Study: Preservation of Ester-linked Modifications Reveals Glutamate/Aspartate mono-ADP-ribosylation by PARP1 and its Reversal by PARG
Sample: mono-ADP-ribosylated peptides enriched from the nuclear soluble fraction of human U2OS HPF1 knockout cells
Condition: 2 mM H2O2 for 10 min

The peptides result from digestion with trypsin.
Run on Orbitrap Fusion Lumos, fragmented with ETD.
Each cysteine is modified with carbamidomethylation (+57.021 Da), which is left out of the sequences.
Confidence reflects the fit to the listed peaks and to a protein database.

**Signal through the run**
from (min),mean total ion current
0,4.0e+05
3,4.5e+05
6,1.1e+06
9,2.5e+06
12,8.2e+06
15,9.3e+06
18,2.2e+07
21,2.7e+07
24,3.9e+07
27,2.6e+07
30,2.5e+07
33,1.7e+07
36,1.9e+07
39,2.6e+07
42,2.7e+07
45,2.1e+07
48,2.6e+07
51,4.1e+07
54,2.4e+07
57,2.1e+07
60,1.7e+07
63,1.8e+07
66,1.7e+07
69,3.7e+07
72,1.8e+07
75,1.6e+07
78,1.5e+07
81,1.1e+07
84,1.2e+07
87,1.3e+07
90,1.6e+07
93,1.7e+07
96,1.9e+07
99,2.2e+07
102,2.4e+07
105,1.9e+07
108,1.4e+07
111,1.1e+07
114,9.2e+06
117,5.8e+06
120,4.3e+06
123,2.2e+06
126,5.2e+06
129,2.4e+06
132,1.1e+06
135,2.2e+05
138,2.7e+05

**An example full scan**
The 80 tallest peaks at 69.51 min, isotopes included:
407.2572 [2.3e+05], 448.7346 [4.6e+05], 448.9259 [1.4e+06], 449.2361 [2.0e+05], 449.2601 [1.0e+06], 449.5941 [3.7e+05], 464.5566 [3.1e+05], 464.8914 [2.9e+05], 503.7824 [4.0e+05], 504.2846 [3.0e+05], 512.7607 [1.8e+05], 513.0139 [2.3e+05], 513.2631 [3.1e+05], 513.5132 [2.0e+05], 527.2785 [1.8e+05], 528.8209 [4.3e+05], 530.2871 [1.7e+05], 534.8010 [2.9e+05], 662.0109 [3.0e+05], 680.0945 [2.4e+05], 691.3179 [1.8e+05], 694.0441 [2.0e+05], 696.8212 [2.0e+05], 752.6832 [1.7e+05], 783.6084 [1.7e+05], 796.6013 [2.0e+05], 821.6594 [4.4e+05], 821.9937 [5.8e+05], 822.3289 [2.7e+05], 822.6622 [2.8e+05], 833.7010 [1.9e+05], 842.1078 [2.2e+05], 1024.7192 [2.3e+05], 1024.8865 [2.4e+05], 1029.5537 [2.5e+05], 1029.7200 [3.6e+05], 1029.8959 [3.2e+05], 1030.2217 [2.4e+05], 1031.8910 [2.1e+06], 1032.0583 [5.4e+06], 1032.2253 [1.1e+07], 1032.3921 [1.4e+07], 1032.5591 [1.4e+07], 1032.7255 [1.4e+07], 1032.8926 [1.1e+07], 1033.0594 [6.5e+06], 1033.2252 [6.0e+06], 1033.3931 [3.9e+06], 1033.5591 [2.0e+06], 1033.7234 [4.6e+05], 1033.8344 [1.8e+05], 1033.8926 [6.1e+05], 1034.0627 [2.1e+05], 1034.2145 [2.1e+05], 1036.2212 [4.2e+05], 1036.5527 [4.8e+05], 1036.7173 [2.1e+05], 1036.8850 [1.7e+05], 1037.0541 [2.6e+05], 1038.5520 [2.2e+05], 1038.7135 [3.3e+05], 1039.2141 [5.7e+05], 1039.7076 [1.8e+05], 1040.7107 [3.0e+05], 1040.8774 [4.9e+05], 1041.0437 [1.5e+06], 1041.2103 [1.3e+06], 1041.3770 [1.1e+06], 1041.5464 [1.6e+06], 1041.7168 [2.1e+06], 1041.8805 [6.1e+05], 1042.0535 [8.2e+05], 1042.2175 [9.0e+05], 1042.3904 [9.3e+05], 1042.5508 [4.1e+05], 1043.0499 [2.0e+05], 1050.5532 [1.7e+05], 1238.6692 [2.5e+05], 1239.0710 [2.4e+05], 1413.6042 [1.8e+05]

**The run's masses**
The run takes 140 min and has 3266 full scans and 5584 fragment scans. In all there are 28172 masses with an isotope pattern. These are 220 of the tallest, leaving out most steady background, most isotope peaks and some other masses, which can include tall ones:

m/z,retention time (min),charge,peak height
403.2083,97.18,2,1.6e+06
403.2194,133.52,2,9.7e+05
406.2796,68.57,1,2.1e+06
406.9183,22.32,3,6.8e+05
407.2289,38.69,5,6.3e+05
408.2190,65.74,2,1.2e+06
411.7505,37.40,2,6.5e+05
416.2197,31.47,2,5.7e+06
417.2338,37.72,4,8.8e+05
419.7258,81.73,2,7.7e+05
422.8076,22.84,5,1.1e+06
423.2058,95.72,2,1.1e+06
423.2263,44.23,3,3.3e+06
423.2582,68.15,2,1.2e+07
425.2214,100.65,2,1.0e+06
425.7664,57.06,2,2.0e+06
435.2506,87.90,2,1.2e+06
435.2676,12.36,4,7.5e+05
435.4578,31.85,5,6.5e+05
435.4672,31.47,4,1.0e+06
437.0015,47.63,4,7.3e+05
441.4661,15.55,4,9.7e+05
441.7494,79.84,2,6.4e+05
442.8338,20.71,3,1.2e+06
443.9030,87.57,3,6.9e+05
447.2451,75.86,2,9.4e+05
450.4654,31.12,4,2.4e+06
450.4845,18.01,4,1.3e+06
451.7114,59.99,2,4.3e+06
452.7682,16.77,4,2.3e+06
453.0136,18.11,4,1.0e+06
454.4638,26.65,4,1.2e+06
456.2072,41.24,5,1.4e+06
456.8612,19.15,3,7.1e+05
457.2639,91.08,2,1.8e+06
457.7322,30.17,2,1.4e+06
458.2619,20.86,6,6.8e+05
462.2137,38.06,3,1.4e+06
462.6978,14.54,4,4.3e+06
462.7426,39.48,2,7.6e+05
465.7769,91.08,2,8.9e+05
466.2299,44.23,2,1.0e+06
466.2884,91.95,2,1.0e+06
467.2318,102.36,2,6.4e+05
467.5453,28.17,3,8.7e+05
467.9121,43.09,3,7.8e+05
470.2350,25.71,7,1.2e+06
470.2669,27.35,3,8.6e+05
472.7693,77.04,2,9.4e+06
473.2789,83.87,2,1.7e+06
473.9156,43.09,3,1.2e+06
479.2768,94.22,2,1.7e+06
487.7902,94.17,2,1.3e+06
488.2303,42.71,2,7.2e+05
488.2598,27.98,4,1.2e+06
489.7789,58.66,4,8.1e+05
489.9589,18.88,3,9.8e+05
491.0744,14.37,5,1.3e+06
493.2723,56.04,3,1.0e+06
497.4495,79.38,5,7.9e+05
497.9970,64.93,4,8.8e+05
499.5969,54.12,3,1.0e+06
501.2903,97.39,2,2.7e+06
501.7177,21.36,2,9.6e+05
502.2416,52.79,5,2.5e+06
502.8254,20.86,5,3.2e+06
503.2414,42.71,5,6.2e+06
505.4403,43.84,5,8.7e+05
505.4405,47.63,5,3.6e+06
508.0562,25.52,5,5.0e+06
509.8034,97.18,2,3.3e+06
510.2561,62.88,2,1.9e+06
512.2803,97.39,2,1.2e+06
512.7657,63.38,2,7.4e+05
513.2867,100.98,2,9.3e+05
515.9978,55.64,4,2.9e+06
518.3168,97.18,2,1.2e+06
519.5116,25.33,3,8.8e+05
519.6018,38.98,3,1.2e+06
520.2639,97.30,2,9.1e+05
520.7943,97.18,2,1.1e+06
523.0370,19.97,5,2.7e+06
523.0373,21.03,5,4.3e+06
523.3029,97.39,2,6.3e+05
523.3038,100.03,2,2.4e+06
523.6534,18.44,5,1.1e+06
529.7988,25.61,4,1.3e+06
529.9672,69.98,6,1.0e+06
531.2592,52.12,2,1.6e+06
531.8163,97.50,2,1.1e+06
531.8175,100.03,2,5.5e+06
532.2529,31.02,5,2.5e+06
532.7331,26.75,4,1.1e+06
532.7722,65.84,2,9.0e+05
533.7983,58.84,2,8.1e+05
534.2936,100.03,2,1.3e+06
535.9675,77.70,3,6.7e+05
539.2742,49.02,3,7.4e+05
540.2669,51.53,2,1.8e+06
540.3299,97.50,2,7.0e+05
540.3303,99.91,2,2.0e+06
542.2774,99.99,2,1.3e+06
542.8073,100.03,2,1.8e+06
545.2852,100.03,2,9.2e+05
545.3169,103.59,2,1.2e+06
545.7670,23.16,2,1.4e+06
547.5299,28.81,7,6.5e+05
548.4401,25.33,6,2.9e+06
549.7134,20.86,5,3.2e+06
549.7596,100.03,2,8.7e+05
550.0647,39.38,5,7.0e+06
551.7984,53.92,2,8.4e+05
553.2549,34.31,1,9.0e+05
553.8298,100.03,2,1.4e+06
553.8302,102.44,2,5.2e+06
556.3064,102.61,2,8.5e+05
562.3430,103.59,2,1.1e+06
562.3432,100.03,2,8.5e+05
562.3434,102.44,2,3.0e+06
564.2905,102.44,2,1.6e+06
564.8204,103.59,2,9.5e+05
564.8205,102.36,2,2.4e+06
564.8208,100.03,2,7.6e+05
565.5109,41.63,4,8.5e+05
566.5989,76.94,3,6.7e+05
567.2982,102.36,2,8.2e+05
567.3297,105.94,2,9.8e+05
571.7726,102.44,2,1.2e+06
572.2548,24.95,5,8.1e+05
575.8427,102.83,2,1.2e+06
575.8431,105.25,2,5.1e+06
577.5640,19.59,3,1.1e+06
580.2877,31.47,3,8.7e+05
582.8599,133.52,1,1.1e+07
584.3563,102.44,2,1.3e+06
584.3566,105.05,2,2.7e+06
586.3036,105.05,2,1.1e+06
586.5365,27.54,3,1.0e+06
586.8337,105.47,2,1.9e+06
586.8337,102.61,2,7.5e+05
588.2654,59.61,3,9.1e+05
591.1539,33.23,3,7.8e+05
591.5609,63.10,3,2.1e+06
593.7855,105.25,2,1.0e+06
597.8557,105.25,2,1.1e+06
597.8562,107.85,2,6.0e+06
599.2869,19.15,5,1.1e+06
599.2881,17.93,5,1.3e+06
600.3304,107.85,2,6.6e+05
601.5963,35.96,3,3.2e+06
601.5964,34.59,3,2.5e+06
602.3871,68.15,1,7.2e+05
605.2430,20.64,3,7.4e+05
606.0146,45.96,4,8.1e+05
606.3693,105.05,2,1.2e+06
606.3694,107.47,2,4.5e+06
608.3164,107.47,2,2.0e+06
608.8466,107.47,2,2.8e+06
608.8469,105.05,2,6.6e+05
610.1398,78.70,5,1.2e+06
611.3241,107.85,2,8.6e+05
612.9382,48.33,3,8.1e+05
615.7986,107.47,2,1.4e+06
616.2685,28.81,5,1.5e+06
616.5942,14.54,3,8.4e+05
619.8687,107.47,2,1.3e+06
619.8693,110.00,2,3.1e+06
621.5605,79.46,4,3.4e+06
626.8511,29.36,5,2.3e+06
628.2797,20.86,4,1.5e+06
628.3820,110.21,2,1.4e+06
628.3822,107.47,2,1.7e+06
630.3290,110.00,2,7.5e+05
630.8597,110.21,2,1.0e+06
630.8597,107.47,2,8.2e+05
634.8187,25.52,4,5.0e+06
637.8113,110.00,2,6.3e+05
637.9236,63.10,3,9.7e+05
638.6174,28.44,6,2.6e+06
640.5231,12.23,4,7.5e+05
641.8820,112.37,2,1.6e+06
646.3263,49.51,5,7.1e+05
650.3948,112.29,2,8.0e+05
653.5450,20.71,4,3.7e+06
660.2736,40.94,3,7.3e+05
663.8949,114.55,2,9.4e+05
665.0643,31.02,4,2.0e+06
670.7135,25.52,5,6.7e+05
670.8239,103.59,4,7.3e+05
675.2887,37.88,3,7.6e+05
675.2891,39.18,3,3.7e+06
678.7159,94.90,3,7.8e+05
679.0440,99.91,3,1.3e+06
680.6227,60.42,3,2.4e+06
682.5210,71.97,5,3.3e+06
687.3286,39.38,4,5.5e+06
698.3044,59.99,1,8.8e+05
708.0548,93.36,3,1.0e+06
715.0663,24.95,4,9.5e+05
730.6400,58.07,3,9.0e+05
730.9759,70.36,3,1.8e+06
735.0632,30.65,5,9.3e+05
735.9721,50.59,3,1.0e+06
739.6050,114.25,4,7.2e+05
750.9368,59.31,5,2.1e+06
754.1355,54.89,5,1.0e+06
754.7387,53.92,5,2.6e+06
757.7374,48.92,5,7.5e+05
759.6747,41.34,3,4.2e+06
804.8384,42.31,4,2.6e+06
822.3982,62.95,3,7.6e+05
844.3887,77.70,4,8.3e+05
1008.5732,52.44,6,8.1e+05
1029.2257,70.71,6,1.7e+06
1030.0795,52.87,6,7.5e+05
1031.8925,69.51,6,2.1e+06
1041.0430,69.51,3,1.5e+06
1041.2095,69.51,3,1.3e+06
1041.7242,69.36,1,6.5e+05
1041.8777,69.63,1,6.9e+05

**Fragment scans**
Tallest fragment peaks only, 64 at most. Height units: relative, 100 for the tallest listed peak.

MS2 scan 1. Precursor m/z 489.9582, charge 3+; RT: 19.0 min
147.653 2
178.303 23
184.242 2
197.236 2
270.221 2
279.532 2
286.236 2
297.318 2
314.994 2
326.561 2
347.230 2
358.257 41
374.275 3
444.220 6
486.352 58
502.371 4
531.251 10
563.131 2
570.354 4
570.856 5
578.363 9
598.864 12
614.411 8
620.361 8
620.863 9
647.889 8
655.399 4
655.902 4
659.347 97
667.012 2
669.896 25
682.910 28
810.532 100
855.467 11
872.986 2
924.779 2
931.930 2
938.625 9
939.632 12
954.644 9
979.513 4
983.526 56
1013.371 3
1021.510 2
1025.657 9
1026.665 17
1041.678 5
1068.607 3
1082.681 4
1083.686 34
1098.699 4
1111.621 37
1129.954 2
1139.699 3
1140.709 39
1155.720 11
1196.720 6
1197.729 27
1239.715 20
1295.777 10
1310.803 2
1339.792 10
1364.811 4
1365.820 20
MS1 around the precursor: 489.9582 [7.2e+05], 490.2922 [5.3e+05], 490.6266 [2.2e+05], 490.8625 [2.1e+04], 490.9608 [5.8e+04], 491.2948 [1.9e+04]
Fragment ions: 374.275: y(3) | 502.371: y(4) | 954.644: y(8) | 1041.678: y(9) | 1098.699: y(10) | 1155.720: y(11) | 358.257: z(3) | 486.352: z(4) | 614.411: z(5) | 810.532: z(7) | 938.625: z(8) | 1025.657: z(9) | 1082.681: z(10) | 1139.699: z(11) | 570.354: z(11)++ | 1196.720: z(12) | 598.864: z(12)++ | 1364.811: z(14) | 682.910: z(14)++ | 444.220: c(6) | 531.251: c(7) | 659.347: c(8) | 855.467: c(10) | 983.526: c(11) | 1111.621: c(12) | 1239.715: c(13) | 620.361: c(13)++ | 669.896: c(14)++ | 939.632: z(8)+H | 1026.665: z(9)+H | 1083.686: z(10)+H | 1140.709: z(11)+H | 1197.729: z(12)+H | 1365.820: z(14)+H | 570.856: z(11)++ isotope | 620.863: c(13)++ isotope
Proposed peptide: SAPGGGSKVPQKKVK (very strong)
Protein: Nucleophosmin (NPM1, P06748)

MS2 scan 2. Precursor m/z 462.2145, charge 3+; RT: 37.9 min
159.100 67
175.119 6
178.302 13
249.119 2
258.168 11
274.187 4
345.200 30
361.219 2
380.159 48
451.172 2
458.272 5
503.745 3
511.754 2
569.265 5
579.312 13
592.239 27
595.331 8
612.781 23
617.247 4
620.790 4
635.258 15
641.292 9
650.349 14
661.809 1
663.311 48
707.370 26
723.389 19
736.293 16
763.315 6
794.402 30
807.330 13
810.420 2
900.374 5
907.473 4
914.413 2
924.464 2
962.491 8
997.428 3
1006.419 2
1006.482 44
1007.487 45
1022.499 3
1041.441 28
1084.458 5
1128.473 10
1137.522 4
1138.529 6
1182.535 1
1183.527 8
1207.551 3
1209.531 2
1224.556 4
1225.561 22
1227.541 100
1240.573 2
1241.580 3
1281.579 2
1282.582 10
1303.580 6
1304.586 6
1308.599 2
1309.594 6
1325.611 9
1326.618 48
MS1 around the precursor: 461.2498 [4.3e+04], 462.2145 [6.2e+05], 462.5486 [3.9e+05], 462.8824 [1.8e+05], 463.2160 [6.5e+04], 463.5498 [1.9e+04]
Fragment ions: 175.119: y(1) | 274.187: y(2) | 361.219: y(3) | 458.272: y(4) | 595.331: y(5) | 723.389: y(7) | 810.420: y(8) | 907.473: y(9) | 1022.499: y(10) | 1240.573: y(12) | 159.100: z(1) | 258.168: z(2) | 345.200: z(3) | 579.312: z(5) | 650.349: z(6) | 707.370: z(7) | 794.402: z(8) | 1006.482: z(10) | 503.745: z(10)++ | 1137.522: z(11) | 569.265: z(11)++ | 1224.556: z(12) | 612.781: z(12)++ | 1281.579: z(13) | 641.292: z(13)++ | 249.119: c(3) | 380.159: c(4) | 592.239: c(6) | 736.293: c(8) | 807.330: c(9) | 1041.441: c(11) | 1128.473: c(12) | 1227.541: c(13) | 1007.487: z(10)+H | 1138.529: z(11)+H | 1225.561: z(12)+H | 1282.582: z(13)+H | 1241.580: y(12) isotope
Proposed peptide: SGSMDPSGAHPSVR (very strong)
Protein: KH domain-containing, RNA-binding, signal transduction-associated protein 1 (KHDRBS1, Q07666)

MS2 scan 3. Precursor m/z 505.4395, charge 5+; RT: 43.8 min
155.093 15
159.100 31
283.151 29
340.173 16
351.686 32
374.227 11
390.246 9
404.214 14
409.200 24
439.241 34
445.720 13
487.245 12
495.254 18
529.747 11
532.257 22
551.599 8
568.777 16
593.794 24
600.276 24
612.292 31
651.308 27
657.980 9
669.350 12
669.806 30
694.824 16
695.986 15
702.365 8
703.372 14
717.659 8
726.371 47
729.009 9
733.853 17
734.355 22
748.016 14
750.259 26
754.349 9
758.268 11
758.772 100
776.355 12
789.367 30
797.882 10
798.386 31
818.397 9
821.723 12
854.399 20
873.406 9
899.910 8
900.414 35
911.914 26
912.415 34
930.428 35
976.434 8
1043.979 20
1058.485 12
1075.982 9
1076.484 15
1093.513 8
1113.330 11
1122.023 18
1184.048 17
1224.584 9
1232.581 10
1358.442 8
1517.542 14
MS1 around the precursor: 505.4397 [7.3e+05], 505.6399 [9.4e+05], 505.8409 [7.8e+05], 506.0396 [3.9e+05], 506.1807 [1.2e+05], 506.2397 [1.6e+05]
Fragment ions: 390.246: y(3) | 159.100: z(1) | 374.227: z(3) | 702.365: z(6) | 351.686: z(6)++ | 409.200: z(7)++ | 487.245: z(9)++ | 568.777: z(10)++ | 612.292: z(11)++ | 669.806: z(12)++ | 733.853: z(13)++ | 797.882: z(14)++ | 532.257: z(14)+++ | 899.910: z(16)++ | 600.276: z(16)+++ | 695.986: z(19)+++ | 729.009: z(20)+++ | 748.016: z(21)+++ | 155.093: c(1) | 283.151: c(2) | 340.173: c(3) | 439.241: c(4) | 669.350: c(6) | 726.371: c(7) | 873.406: c(8) | 930.428: c(9) | 1058.485: c(10) | 529.747: c(10)++ | 593.794: c(11)++ | 651.308: c(12)++ | 694.824: c(13)++ | 776.355: c(14)++ | 854.399: c(16)++ | 911.914: c(17)++ | 976.434: c(18)++ | 1075.982: c(20)++ | 717.659: c(20)+++ | 789.367: c(22)+++ | 703.372: z(6)+H | 818.397: z(7)+H | 1224.584: z(11)+H | 734.355: z(13)++ isotope | 912.415: c(17)++ isotope | 1076.484: c(20)++ isotope
Proposed peptide: HQGVMVGM[Oxidation]GQKDSYVGDEAQSKR (very strong)
Protein: Actin, cytoplasmic 2 (ACTG1, P63261) (or a close relative)

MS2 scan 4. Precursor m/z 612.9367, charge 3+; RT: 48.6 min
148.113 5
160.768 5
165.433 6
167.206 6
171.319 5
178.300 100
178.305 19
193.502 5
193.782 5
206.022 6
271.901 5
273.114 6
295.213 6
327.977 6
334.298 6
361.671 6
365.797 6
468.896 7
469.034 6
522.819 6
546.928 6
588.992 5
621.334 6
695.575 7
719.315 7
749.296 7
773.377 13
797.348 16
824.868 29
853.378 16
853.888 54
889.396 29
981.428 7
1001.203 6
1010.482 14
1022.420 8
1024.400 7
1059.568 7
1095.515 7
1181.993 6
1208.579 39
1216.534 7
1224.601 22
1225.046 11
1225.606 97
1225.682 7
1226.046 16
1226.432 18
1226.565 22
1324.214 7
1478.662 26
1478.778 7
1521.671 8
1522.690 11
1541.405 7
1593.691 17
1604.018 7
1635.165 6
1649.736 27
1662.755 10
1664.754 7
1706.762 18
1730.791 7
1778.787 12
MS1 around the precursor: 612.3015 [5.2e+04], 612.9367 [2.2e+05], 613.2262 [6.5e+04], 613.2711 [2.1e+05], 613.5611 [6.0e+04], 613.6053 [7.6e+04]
Fragment ions: 1664.754: y(14) | 749.296: z(6) | 824.868: z(14)++ | 853.378: z(15)++ | 773.377: c(7) | 1226.565: c(11) | 1478.662: c(13) | 1593.691: c(14) | 797.348: c(14)++ | 1706.762: c(15) | 853.888: c(15)++ | 1521.671: z(13)+H | 1649.736: z(14)+H
Proposed peptide: DGQVINETSQHHDDLE (very strong)
Protein: Vimentin (VIM, P08670)

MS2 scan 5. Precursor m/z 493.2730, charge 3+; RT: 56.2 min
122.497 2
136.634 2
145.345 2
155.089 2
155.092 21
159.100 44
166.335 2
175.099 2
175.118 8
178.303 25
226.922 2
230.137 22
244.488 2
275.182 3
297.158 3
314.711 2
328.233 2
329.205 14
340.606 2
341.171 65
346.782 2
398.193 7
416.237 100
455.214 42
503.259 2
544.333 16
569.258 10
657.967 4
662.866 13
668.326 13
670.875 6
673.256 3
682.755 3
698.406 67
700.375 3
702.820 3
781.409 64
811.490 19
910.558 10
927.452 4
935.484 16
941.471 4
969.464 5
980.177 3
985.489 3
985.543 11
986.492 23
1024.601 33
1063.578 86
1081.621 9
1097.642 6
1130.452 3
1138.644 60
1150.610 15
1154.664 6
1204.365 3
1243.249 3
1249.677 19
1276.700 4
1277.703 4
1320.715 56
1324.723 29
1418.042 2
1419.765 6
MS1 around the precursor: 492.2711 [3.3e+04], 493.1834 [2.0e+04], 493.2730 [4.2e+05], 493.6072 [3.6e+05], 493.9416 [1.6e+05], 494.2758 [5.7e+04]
Fragment ions: 175.118: y(1) | 1097.642: y(11) | 1154.664: y(12) | 159.100: z(1) | 230.137: z(2) | 329.205: z(3) | 416.237: z(4) | 544.333: z(5) | 698.406: z(7) | 811.490: z(8) | 910.558: z(9) | 1024.601: z(10) | 1081.621: z(11) | 1138.644: z(12) | 1324.723: z(13) | 662.866: z(13)++ | 155.092: c(1) | 341.171: c(2) | 398.193: c(3) | 455.214: c(4) | 569.258: c(5) | 668.326: c(6) | 781.409: c(7) | 935.484: c(9) | 1063.578: c(10) | 1150.610: c(11) | 1249.677: c(12) | 1320.715: c(13)
Proposed peptide: HWGGNVLGPKSVAR (very strong)
Protein: Large ribosomal subunit protein eL8 (RPL7A, P62424)

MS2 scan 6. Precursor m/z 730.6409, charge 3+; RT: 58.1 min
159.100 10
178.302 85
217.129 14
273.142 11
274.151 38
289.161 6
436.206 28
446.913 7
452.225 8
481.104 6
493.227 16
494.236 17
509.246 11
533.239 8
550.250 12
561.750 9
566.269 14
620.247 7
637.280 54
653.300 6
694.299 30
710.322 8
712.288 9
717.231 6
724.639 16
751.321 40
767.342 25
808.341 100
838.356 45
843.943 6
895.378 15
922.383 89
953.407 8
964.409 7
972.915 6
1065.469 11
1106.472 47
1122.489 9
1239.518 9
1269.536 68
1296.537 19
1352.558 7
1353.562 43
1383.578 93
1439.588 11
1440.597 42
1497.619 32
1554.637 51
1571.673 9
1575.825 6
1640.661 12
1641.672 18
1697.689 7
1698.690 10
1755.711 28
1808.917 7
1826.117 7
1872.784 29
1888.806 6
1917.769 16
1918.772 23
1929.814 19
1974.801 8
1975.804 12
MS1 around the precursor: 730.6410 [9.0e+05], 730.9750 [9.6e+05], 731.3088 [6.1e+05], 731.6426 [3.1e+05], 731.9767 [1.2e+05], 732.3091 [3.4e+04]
Fragment ions: 289.161: y(3) | 452.225: y(4) | 509.246: y(5) | 566.269: y(6) | 653.300: y(7) | 710.322: y(8) | 767.342: y(9) | 1065.469: y(13) | 1122.489: y(14) | 159.100: z(1) | 273.142: z(3) | 436.206: z(4) | 493.227: z(5) | 550.250: z(6) | 838.356: z(10) | 895.378: z(11) | 1106.472: z(14) | 1269.536: z(15) | 1383.578: z(16) | 637.280: c(6) | 694.299: c(7) | 751.321: c(8) | 808.341: c(9) | 922.383: c(10) | 1239.518: c(13) | 1296.537: c(14) | 1353.562: c(15) | 1440.597: c(16) | 1497.619: c(17) | 1554.637: c(18) | 1641.672: c(19) | 1698.690: c(20) | 1755.711: c(21) | 1918.772: c(22) | 1975.804: c(23) | 217.129: z(2)+H | 274.151: z(3)+H | 494.236: z(5)+H | 953.407: z(12)+H | 1872.784: z(22)+H | 1929.814: z(23)+H | 1352.558: c(15)-H | 1439.588: c(16)-H | 1640.661: c(19)-H | 1697.689: c(20)-H | 1917.769: c(22)-H | 1974.801: c(23)-H
Proposed peptide: NMGGPYGGGNYGPGGSGGSGGYGGR (very strong)
Protein: Heterogeneous nuclear ribonucleoproteins A2/B1 (HNRNPA2B1, P22626)

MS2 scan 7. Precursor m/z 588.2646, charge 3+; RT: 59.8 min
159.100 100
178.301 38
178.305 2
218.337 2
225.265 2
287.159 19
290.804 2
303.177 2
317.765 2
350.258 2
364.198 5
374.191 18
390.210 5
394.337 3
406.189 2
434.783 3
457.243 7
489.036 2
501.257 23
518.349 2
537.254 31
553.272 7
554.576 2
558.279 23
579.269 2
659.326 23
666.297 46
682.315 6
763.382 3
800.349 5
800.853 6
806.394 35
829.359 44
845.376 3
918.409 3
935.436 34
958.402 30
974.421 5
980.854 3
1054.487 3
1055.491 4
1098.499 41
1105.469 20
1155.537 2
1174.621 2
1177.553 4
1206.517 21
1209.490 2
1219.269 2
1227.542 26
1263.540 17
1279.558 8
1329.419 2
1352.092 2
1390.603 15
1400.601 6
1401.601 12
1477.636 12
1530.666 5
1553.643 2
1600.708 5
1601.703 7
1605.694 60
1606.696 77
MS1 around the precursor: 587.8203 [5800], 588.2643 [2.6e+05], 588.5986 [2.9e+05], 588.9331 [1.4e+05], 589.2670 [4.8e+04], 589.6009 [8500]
Fragment ions: 303.177: y(2) | 390.210: y(3) | 553.272: y(4) | 682.315: y(5) | 845.376: y(6) | 974.421: y(7) | 1279.558: y(10) | 159.100: z(1) | 287.159: z(2) | 374.191: z(3) | 537.254: z(4) | 666.297: z(5) | 829.359: z(6) | 958.402: z(7) | 1105.469: z(8) | 1206.517: z(9) | 1263.540: z(10) | 1400.601: z(11) | 800.349: z(13)++ | 364.198: c(3) | 501.257: c(4) | 558.279: c(5) | 659.326: c(6) | 806.394: c(7) | 935.436: c(8) | 1098.499: c(9) | 1227.542: c(10) | 1390.603: c(11) | 1477.636: c(12) | 1605.694: c(13) | 1401.601: z(11)+H | 1600.708: z(13)+H | 800.853: z(13)++ isotope | 1601.703: z(13)+H isotope | 1606.696: c(13) isotope
Proposed peptide: FAQHGTFEYEYSQR (very strong)
Protein: Splicing factor, proline- and glutamine-rich (SFPQ, P23246)

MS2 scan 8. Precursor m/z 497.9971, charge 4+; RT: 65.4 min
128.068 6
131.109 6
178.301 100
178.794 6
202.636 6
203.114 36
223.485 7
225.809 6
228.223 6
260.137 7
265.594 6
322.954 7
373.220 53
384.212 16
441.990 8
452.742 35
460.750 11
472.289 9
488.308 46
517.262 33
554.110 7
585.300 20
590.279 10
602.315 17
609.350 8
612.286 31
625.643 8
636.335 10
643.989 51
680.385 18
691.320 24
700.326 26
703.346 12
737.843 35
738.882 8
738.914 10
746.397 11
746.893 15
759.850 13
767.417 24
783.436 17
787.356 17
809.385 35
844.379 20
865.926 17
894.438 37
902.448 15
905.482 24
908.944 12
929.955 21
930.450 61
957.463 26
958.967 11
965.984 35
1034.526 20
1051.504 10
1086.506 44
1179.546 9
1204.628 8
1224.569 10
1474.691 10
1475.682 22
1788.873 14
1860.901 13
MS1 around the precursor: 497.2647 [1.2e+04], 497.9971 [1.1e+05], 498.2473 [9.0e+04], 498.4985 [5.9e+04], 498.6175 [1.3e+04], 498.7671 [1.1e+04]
Fragment ions: 488.308: y(4) | 783.436: y(7) | 260.137: z(2) | 472.289: z(4) | 609.350: z(5) | 680.385: z(6) | 767.417: z(7) | 384.212: z(7)++ | 452.742: z(8)++ | 517.262: z(9)++ | 602.315: z(11)++ | 703.346: z(13)++ | 894.438: z(17)++ | 929.955: z(18)++ | 203.114: c(3) | 373.220: c(5) | 585.300: c(7) | 700.326: c(8) | 787.356: c(9) | 844.379: c(10) | 957.463: c(11) | 1086.506: c(12) | 612.286: c(13)++ | 691.320: c(15)++ | 759.850: c(16)++ | 809.385: c(17)++ | 865.926: c(18)++ | 930.450: c(19)++ | 905.482: z(8)+H | 1034.526: z(9)+H | 1204.628: z(11)+H | 1788.873: z(17)+H
Proposed peptide: GGAAVDPDSGLEHSAHVLEK (very strong)
Protein: Poly [ADP-ribose] polymerase 1 (PARP1, P09874)

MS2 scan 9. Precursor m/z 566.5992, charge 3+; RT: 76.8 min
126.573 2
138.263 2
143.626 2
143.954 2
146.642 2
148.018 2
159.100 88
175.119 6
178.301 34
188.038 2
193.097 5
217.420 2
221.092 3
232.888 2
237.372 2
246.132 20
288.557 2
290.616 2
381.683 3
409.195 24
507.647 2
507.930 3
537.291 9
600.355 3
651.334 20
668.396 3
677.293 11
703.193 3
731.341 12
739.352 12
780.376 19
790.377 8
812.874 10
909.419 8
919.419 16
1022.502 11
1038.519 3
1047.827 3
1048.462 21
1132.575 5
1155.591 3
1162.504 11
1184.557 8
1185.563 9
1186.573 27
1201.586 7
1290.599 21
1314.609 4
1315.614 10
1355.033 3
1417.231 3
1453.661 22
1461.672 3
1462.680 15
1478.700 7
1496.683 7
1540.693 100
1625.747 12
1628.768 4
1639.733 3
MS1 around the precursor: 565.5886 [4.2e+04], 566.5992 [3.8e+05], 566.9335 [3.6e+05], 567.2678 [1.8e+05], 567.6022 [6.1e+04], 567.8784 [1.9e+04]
Fragment ions: 175.119: y(1) | 1038.519: y(8) | 1201.586: y(9) | 159.100: z(1) | 246.132: z(2) | 409.195: z(3) | 537.291: z(4) | 651.334: z(5) | 780.376: z(6) | 909.419: z(7) | 1022.502: z(8) | 1185.563: z(9) | 1314.609: z(10) | 1461.672: z(11) | 731.341: z(11)++ | 812.874: z(12)++ | 677.293: c(5) | 790.377: c(6) | 919.419: c(7) | 1048.462: c(8) | 1162.504: c(9) | 1290.599: c(10) | 1453.661: c(11) | 1540.693: c(12) | 1186.573: z(9)+H | 1315.614: z(10)+H | 1462.680: z(11)+H | 1625.747: z(12)+H
Proposed peptide: GYFEYIEENKYSR (very strong)
Protein: Heterogeneous nuclear ribonucleoprotein U (HNRNPU, Q00839)

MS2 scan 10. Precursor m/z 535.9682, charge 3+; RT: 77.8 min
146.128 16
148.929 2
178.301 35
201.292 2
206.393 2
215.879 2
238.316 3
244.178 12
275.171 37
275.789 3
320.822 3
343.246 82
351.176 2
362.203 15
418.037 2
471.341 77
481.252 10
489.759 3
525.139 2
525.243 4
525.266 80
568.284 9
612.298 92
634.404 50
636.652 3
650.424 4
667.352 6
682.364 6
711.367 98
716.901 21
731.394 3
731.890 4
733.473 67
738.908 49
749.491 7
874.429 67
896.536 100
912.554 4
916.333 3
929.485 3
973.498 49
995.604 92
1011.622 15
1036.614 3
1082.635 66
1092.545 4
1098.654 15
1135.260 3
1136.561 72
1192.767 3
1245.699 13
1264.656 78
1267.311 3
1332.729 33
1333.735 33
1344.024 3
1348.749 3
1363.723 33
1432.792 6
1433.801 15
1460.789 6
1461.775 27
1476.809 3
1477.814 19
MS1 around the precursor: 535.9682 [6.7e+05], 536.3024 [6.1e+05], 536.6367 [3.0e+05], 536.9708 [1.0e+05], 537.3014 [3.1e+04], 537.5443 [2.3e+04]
Fragment ions: 650.424: y(5) | 749.491: y(6) | 912.554: y(7) | 1011.622: y(8) | 1098.654: y(9) | 1348.749: y(11) | 244.178: z(2) | 343.246: z(3) | 471.341: z(4) | 634.404: z(5) | 733.473: z(6) | 896.536: z(7) | 995.604: z(8) | 1082.635: z(9) | 1245.699: z(10) | 1332.729: z(11) | 1461.775: z(12) | 731.394: z(12)++ | 146.128: c(1) | 275.171: c(2) | 362.203: c(3) | 525.266: c(4) | 612.298: c(5) | 711.367: c(6) | 874.429: c(7) | 973.498: c(8) | 1136.561: c(9) | 1264.656: c(10) | 1363.723: c(11) | 682.364: c(11)++ | 1476.809: c(12) | 738.908: c(12)++ | 1333.735: z(11)+H | 731.890: z(12)++ isotope
Proposed peptide: KESYSVYVYKVLK (very strong)
Protein: Histone H2B type 1-D (H2BC5, P58876) (or a close relative)

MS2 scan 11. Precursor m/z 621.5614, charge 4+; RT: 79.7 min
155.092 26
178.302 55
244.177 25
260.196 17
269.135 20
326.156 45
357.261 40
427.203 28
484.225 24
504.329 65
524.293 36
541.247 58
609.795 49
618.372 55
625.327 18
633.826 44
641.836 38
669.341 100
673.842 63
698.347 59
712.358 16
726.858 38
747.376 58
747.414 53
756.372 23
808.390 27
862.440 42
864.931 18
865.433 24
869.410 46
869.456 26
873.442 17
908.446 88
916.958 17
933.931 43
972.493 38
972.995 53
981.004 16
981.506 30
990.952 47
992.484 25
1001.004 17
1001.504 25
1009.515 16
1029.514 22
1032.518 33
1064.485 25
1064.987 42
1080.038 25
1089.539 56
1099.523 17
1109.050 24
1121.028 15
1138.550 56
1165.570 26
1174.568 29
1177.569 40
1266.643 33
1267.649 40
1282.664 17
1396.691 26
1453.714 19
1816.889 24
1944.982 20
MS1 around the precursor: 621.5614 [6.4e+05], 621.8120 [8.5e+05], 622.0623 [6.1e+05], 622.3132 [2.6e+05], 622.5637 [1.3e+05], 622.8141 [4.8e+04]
Fragment ions: 260.196: y(2) | 1282.664: y(10) | 244.177: z(2) | 357.261: z(3) | 504.329: z(4) | 618.372: z(5) | 747.414: z(6) | 862.440: z(7) | 1138.550: z(9) | 1266.643: z(10) | 633.826: z(10)++ | 698.347: z(11)++ | 726.858: z(12)++ | 808.390: z(13)++ | 864.931: z(14)++ | 908.446: z(15)++ | 972.493: z(16)++ | 1001.004: z(17)++ | 1029.514: z(18)++ | 1080.038: z(19)++ | 1165.570: z(21)++ | 155.092: c(1) | 269.135: c(2) | 326.156: c(3) | 427.203: c(4) | 484.225: c(5) | 541.247: c(6) | 669.341: c(7) | 756.372: c(8) | 869.456: c(9) | 1032.518: c(10) | 1089.539: c(11) | 609.795: c(12)++ | 673.842: c(13)++ | 747.376: c(14)++ | 869.410: c(16)++ | 933.931: c(17)++ | 990.952: c(18)++ | 1064.485: c(19)++ | 1121.028: c(20)++ | 1177.569: c(21)++ | 992.484: z(8)+H | 1267.649: z(10)+H | 1396.691: z(11)+H | 1453.714: z(12)+H | 1816.889: z(15)+H | 1944.982: z(16)+H | 865.433: z(14)++ isotope | 972.995: z(16)++ isotope | 1001.504: z(17)++ isotope | 1064.987: c(19)++ isotope
Proposed peptide: HNGTGGKSIYGEKFEDENFILK (very strong)
Protein: Peptidyl-prolyl cis-trans isomerase A (PPIA, P62937)

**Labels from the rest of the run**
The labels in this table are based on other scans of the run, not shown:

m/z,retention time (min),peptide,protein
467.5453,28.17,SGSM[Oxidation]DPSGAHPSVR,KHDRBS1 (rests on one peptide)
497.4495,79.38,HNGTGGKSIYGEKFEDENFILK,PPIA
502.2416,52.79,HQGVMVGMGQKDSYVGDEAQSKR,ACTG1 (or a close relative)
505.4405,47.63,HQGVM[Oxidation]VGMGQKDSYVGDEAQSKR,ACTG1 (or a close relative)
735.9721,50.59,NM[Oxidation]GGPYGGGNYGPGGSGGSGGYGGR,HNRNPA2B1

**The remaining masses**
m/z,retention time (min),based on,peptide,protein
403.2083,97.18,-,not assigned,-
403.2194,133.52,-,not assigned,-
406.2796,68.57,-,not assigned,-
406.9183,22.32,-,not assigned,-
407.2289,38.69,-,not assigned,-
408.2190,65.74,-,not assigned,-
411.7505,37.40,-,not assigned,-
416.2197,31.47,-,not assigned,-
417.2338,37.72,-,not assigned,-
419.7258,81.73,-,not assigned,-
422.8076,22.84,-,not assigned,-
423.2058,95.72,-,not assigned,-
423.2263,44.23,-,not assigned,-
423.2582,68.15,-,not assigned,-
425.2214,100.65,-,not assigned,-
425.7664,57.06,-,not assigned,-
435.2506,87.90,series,"likely an ethoxylated polymer, in a series 44.026 Da apart in neutral mass",-
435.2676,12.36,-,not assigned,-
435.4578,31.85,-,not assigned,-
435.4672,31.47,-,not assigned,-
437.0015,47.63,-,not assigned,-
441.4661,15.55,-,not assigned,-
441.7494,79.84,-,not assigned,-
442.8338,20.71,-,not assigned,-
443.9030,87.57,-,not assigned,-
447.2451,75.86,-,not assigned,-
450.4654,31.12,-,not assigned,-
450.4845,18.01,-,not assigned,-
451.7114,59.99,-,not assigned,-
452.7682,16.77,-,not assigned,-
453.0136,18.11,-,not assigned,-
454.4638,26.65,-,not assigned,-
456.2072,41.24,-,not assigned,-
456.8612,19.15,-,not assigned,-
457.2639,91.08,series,"likely an ethoxylated polymer, in a series 44.026 Da apart in neutral mass",-
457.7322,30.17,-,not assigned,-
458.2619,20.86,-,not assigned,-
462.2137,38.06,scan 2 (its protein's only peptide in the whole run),SGSMDPSGAHPSVR,KHDRBS1 (rests on one peptide)
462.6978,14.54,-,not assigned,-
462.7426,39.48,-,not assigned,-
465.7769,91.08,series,"likely an ethoxylated polymer, in a series 44.026 Da apart in neutral mass",-
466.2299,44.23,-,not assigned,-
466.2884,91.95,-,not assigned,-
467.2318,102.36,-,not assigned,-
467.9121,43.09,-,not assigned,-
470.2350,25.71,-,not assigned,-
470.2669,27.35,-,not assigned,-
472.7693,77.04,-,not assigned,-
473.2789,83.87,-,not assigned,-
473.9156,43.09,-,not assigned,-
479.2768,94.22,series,"likely an ethoxylated polymer, in a series 44.026 Da apart in neutral mass",-
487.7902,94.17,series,"likely an ethoxylated polymer, in a series 44.026 Da apart in neutral mass",-
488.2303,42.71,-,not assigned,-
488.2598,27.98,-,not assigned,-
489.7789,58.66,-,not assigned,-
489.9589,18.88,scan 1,SAPGGGSKVPQKKVK,NPM1
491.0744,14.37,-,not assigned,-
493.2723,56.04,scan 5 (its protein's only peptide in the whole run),HWGGNVLGPKSVAR,RPL7A (rests on one peptide)
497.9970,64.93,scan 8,GGAAVDPDSGLEHSAHVLEK,PARP1
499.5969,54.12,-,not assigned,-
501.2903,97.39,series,"likely an ethoxylated polymer, in a series 44.026 Da apart in neutral mass",-
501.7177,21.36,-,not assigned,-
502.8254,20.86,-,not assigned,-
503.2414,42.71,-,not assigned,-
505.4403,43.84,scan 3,HQGVMVGM[Oxidation]GQKDSYVGDEAQSKR,ACTG1 (or a close relative)
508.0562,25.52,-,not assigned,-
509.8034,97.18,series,"likely an ethoxylated polymer, in a series 44.026 Da apart in neutral mass",-
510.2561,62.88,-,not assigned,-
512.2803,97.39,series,"likely an ethoxylated polymer, in a series 44.026 Da apart in neutral mass",-
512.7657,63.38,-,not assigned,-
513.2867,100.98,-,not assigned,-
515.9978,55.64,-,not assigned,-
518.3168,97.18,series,"likely an ethoxylated polymer, in a series 44.026 Da apart in neutral mass",-
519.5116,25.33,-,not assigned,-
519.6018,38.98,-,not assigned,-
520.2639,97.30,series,"likely an ethoxylated polymer, in a series 44.026 Da apart in neutral mass",-
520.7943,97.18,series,"likely an ethoxylated polymer, in a series 44.026 Da apart in neutral mass",-
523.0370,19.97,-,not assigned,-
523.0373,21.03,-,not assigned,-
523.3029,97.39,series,"likely an ethoxylated polymer, in a series 44.026 Da apart in neutral mass",-
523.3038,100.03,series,"likely an ethoxylated polymer, in a series 44.026 Da apart in neutral mass",-
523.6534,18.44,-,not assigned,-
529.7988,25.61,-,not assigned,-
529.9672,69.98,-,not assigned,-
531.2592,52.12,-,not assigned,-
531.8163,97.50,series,"likely an ethoxylated polymer, in a series 44.026 Da apart in neutral mass",-
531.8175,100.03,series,"likely an ethoxylated polymer, in a series 44.026 Da apart in neutral mass",-
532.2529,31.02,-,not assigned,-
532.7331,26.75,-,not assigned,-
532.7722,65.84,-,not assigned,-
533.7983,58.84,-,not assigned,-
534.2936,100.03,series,"likely an ethoxylated polymer, in a series 44.026 Da apart in neutral mass",-
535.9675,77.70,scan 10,KESYSVYVYKVLK,H2BC5 (or a close relative)
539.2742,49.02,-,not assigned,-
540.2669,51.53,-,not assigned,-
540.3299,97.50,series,"likely an ethoxylated polymer, in a series 44.026 Da apart in neutral mass",-
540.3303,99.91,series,"likely an ethoxylated polymer, in a series 44.026 Da apart in neutral mass",-
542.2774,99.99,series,"likely an ethoxylated polymer, in a series 44.026 Da apart in neutral mass",-
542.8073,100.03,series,"likely an ethoxylated polymer, in a series 44.026 Da apart in neutral mass",-
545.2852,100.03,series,"likely an ethoxylated polymer, in a series 44.026 Da apart in neutral mass",-
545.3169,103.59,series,"likely an ethoxylated polymer, in a series 44.026 Da apart in neutral mass",-
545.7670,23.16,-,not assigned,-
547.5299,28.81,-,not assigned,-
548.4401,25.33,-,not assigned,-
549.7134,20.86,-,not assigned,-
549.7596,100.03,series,"likely an ethoxylated polymer, in a series 44.026 Da apart in neutral mass",-
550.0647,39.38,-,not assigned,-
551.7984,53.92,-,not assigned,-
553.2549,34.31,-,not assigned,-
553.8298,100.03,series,"likely an ethoxylated polymer, in a series 44.026 Da apart in neutral mass",-
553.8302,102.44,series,"likely an ethoxylated polymer, in a series 44.026 Da apart in neutral mass",-
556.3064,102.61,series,"likely an ethoxylated polymer, in a series 44.026 Da apart in neutral mass",-
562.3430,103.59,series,"likely an ethoxylated polymer, in a series 44.026 Da apart in neutral mass",-
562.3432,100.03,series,"likely an ethoxylated polymer, in a series 44.026 Da apart in neutral mass",-
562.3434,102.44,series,"likely an ethoxylated polymer, in a series 44.026 Da apart in neutral mass",-
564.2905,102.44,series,"likely an ethoxylated polymer, in a series 44.026 Da apart in neutral mass",-
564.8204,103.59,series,"likely an ethoxylated polymer, in a series 44.026 Da apart in neutral mass",-
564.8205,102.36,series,"likely an ethoxylated polymer, in a series 44.026 Da apart in neutral mass",-
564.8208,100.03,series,"likely an ethoxylated polymer, in a series 44.026 Da apart in neutral mass",-
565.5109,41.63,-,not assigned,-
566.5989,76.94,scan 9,GYFEYIEENKYSR,HNRNPU
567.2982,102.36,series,"likely an ethoxylated polymer, in a series 44.026 Da apart in neutral mass",-
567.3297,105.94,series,"likely an ethoxylated polymer, in a series 44.026 Da apart in neutral mass",-
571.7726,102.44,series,"likely an ethoxylated polymer, in a series 44.026 Da apart in neutral mass",-
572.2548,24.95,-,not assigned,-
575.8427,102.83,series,"likely an ethoxylated polymer, in a series 44.026 Da apart in neutral mass",-
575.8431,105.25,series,"likely an ethoxylated polymer, in a series 44.026 Da apart in neutral mass",-
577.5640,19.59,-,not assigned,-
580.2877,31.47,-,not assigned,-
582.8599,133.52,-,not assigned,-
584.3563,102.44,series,"likely an ethoxylated polymer, in a series 44.026 Da apart in neutral mass",-
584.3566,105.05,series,"likely an ethoxylated polymer, in a series 44.026 Da apart in neutral mass",-
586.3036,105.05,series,"likely an ethoxylated polymer, in a series 44.026 Da apart in neutral mass",-
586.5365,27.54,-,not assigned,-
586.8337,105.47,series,"likely an ethoxylated polymer, in a series 44.026 Da apart in neutral mass",-
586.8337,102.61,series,"likely an ethoxylated polymer, in a series 44.026 Da apart in neutral mass",-
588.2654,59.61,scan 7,FAQHGTFEYEYSQR,SFPQ
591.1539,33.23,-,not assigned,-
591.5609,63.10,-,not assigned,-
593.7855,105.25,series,"likely an ethoxylated polymer, in a series 44.026 Da apart in neutral mass",-
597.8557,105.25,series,"likely an ethoxylated polymer, in a series 44.026 Da apart in neutral mass",-
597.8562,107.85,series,"likely an ethoxylated polymer, in a series 44.026 Da apart in neutral mass",-
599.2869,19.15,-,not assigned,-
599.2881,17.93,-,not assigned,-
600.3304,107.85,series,"likely an ethoxylated polymer, in a series 44.026 Da apart in neutral mass",-
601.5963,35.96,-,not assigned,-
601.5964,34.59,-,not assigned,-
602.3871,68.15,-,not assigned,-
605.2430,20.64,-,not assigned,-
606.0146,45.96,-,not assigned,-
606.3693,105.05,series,"likely an ethoxylated polymer, in a series 44.026 Da apart in neutral mass",-
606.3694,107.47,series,"likely an ethoxylated polymer, in a series 44.026 Da apart in neutral mass",-
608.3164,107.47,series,"likely an ethoxylated polymer, in a series 44.026 Da apart in neutral mass",-
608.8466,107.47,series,"likely an ethoxylated polymer, in a series 44.026 Da apart in neutral mass",-
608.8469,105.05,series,"likely an ethoxylated polymer, in a series 44.026 Da apart in neutral mass",-
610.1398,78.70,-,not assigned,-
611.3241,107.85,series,"likely an ethoxylated polymer, in a series 44.026 Da apart in neutral mass",-
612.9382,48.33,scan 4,DGQVINETSQHHDDLE,VIM
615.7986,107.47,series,"likely an ethoxylated polymer, in a series 44.026 Da apart in neutral mass",-
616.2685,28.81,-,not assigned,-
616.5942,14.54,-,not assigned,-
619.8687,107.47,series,"likely an ethoxylated polymer, in a series 44.026 Da apart in neutral mass",-
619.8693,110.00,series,"likely an ethoxylated polymer, in a series 44.026 Da apart in neutral mass",-
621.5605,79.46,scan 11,HNGTGGKSIYGEKFEDENFILK,PPIA
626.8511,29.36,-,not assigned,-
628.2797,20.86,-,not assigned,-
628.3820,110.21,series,"likely an ethoxylated polymer, in a series 44.026 Da apart in neutral mass",-
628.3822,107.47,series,"likely an ethoxylated polymer, in a series 44.026 Da apart in neutral mass",-
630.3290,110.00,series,"likely an ethoxylated polymer, in a series 44.026 Da apart in neutral mass",-
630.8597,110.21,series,"likely an ethoxylated polymer, in a series 44.026 Da apart in neutral mass",-
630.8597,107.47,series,"likely an ethoxylated polymer, in a series 44.026 Da apart in neutral mass",-
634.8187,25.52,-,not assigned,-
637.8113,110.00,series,"likely an ethoxylated polymer, in a series 44.026 Da apart in neutral mass",-
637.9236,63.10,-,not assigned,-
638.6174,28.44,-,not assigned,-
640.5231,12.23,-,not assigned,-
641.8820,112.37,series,"likely an ethoxylated polymer, in a series 44.026 Da apart in neutral mass",-
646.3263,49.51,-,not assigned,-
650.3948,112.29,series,"likely an ethoxylated polymer, in a series 44.026 Da apart in neutral mass",-
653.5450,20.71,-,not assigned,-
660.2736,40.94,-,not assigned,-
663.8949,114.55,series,"likely an ethoxylated polymer, in a series 44.026 Da apart in neutral mass",-
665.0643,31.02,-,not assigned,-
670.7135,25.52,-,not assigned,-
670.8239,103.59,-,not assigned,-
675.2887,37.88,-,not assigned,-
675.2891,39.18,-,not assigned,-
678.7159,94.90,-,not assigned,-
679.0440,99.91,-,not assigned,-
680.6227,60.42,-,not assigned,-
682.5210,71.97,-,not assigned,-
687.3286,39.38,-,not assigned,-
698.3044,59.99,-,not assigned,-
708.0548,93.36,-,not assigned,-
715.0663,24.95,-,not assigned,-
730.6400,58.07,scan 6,NMGGPYGGGNYGPGGSGGSGGYGGR,HNRNPA2B1
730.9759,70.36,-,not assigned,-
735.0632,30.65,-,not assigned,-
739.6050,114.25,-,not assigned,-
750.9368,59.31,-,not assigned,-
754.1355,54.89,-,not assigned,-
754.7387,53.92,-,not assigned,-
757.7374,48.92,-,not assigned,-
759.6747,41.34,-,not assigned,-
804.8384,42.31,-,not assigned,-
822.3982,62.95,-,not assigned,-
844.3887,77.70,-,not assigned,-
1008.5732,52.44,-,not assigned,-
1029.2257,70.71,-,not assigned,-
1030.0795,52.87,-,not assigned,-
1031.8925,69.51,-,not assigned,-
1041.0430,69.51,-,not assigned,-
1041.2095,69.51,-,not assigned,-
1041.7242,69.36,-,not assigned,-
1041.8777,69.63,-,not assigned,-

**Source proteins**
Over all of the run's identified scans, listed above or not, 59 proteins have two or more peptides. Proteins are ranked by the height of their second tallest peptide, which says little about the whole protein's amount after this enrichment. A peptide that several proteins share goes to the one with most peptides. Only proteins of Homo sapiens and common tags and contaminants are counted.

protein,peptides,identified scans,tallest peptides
"Actin, cytoplasmic 2 (ACTG1, P63261) (or a close relative)",2,45,3.6e+06 9.8e+05
"Poly [ADP-ribose] polymerase 1 (PARP1, P09874)",6,20,8.8e+05 5.5e+05 2.0e+05
"THO complex subunit 4 (ALYREF, Q86V81)",3,13,2.6e+06 5.0e+05 1.1e+05
"Peroxiredoxin-1 (PRDX1, Q06830)",3,16,5.8e+05 4.8e+05 5.5e+04
"Vimentin (VIM, P08670)",7,18,8.1e+05 4.4e+05 2.4e+05
"Plectin (PLEC, Q15149)",8,13,6.0e+05 4.1e+05 2.5e+05
"Histone H1.2 (H1-2, P16403)",6,17,5.1e+05 4.0e+05 2.1e+05
"Tropomyosin beta chain (TPM2, P07951)",4,15,4.8e+05 3.9e+05 3.3e+05
"Nuclear mitotic apparatus protein 1 (NUMA1, Q14980)",3,5,5.8e+05 3.6e+05 1.8e+05
"Heterogeneous nuclear ribonucleoprotein M (HNRNPM, P52272)",3,15,3.7e+05 3.4e+05 1.2e+05
"Peptidyl-prolyl cis-trans isomerase A (PPIA, P62937)",3,16,3.4e+06 2.9e+05 1.2e+05
"Heterogeneous nuclear ribonucleoprotein U (HNRNPU, Q00839)",4,11,6.7e+05 2.7e+05 2.6e+05
"Heat shock cognate 71 kDa protein (HSPA8, P11142)",3,9,3.1e+05 2.7e+05 5.1e+04
"Prelamin-A/C (LMNA, P02545)",5,12,2.8e+05 2.6e+05 1.0e+05
"Filamin-A (FLNA, P21333)",8,18,4.3e+05 2.5e+05 2.5e+05
"Polypyrimidine tract-binding protein 1 (PTBP1, P26599)",3,11,3.2e+05 2.4e+05 0
"Heterogeneous nuclear ribonucleoprotein A3 (HNRNPA3, P51991)",2,3,5.1e+05 2.4e+05
"Nucleophosmin (NPM1, P06748)",4,7,9.8e+05 2.3e+05 6.2e+04
"Non-POU domain-containing octamer-binding protein (NONO, Q15233)",7,18,1.8e+05 1.6e+05 1.4e+05
"Lamina-associated polypeptide 2, isoform alpha (TMPO, P42166)",3,17,4.2e+05 1.6e+05 4.5e+04
"Heterogeneous nuclear ribonucleoproteins A2/B1 (HNRNPA2B1, P22626)",2,12,1.0e+06 1.5e+05
"Splicing factor, proline- and glutamine-rich (SFPQ, P23246)",4,10,9.1e+05 1.5e+05 1.2e+05
"Histone H2B type 1-D (H2BC5, P58876) (or a close relative)",2,5,6.7e+05 1.3e+05
"X-ray repair cross-complementing protein 6 (XRCC6, P12956)",3,13,5.5e+05 1.2e+05 6.5e+04
"Proliferation marker protein Ki-67 (MKI67, P46013)",7,11,2.3e+05 1.2e+05 8.6e+04
"Nuclear pore glycoprotein p62 (NUP62, P37198)",2,6,2.4e+05 1.1e+05
"Glyceraldehyde-3-phosphate dehydrogenase (GAPDH, P04406)",2,4,1.6e+05 1.1e+05
"Anillin (ANLN, Q9NQW6)",2,4,1.2e+05 1.1e+05
"Endoplasmic reticulum chaperone BiP (HSPA5, P11021)",3,8,2.5e+05 9.9e+04 0
"F-actin-capping protein subunit beta (CAPZB, P47756)",2,4,1.1e+05 9.1e+04
"Moesin (MSN, P26038)",3,4,1.8e+05 9.0e+04 7.1e+04
"Nucleoprotein TPR (TPR, P12270)",3,4,2.3e+05 8.9e+04 5.0e+04
"Protein disulfide-isomerase A3 (PDIA3, P30101)",2,4,1.6e+05 8.7e+04
"Annexin A2 (ANXA2, P07355)",2,8,9.7e+04 8.6e+04
"Zinc finger CCCH domain-containing protein 11A (ZC3H11A, O75152)",2,4,2.3e+05 8.0e+04
"Alpha-actinin-4 (ACTN4, O43707)",3,5,1.0e+05 7.9e+04 6.6e+04
"Probable ATP-dependent RNA helicase DDX17 (DDX17, Q92841)",2,3,8.0e+04 7.8e+04
"Heterogeneous nuclear ribonucleoprotein A1 (HNRNPA1, P09651) (or a close relative)",3,7,2.4e+05 7.6e+04 6.4e+04
"Large ribosomal subunit protein uL5 (RPL11, P62913)",2,5,2.1e+05 7.6e+04
"Large ribosomal subunit protein uL4 (RPL4, P36578)",4,9,7.7e+04 7.5e+04 5.9e+04
"Polyadenylate-binding protein 1 (PABPC1, P11940) (or a close relative)",2,5,8.3e+04 7.5e+04
"Matrin-3 (MATR3, P43243)",2,3,2.5e+05 7.5e+04
"T-complex protein 1 subunit beta (CCT2, P78371)",2,5,1.3e+05 7.0e+04
"Large ribosomal subunit protein eL6 (RPL6, Q02878)",2,3,9.3e+04 7.0e+04
"Zinc finger protein 185 (ZNF185, O15231)",2,5,2.8e+05 6.6e+04
"Lamin-B1 (LMNB1, P20700)",2,3,1.3e+05 6.6e+04
"Endothelial differentiation-related factor 1 (EDF1, O60869)",2,3,1.7e+05 6.5e+04
"Small ribosomal subunit protein eS17 (RPS17, P08708)",2,3,1.4e+05 6.0e+04
"Nucleolar RNA helicase 2 (DDX21, Q9NR30)",2,10,4.1e+05 5.9e+04
"pre-mRNA 3' end processing protein WDR33 (WDR33, Q9C0J8)",2,3,1.2e+05 5.9e+04
"Scaffold attachment factor B1 (SAFB, Q15424)",2,2,2.4e+05 5.9e+04
"Tropomyosin alpha-1 chain (TPM1, P09493)",2,5,3.1e+05 5.8e+04
"Myosin-9 (MYH9, P35579)",2,5,1.3e+05 5.4e+04
"Far upstream element-binding protein 2 (KHSRP, Q92945)",2,13,1.7e+05 5.3e+04
"Keratin, type II cytoskeletal 8 (KRT8, P05787)",2,2,2.2e+05 5.3e+04
"Filamin-B (FLNB, O75369)",2,4,1.1e+05 4.7e+04
"Replication factor C subunit 1 (RFC1, P35251)",2,2,1.8e+05 4.3e+04
"Enhancer of rudimentary homolog (ERH, P84090)",2,5,1.4e+05 4.2e+04
"Small nuclear ribonucleoprotein Sm D2 (SNRPD2, P62316)",2,2,6.4e+04 4.2e+04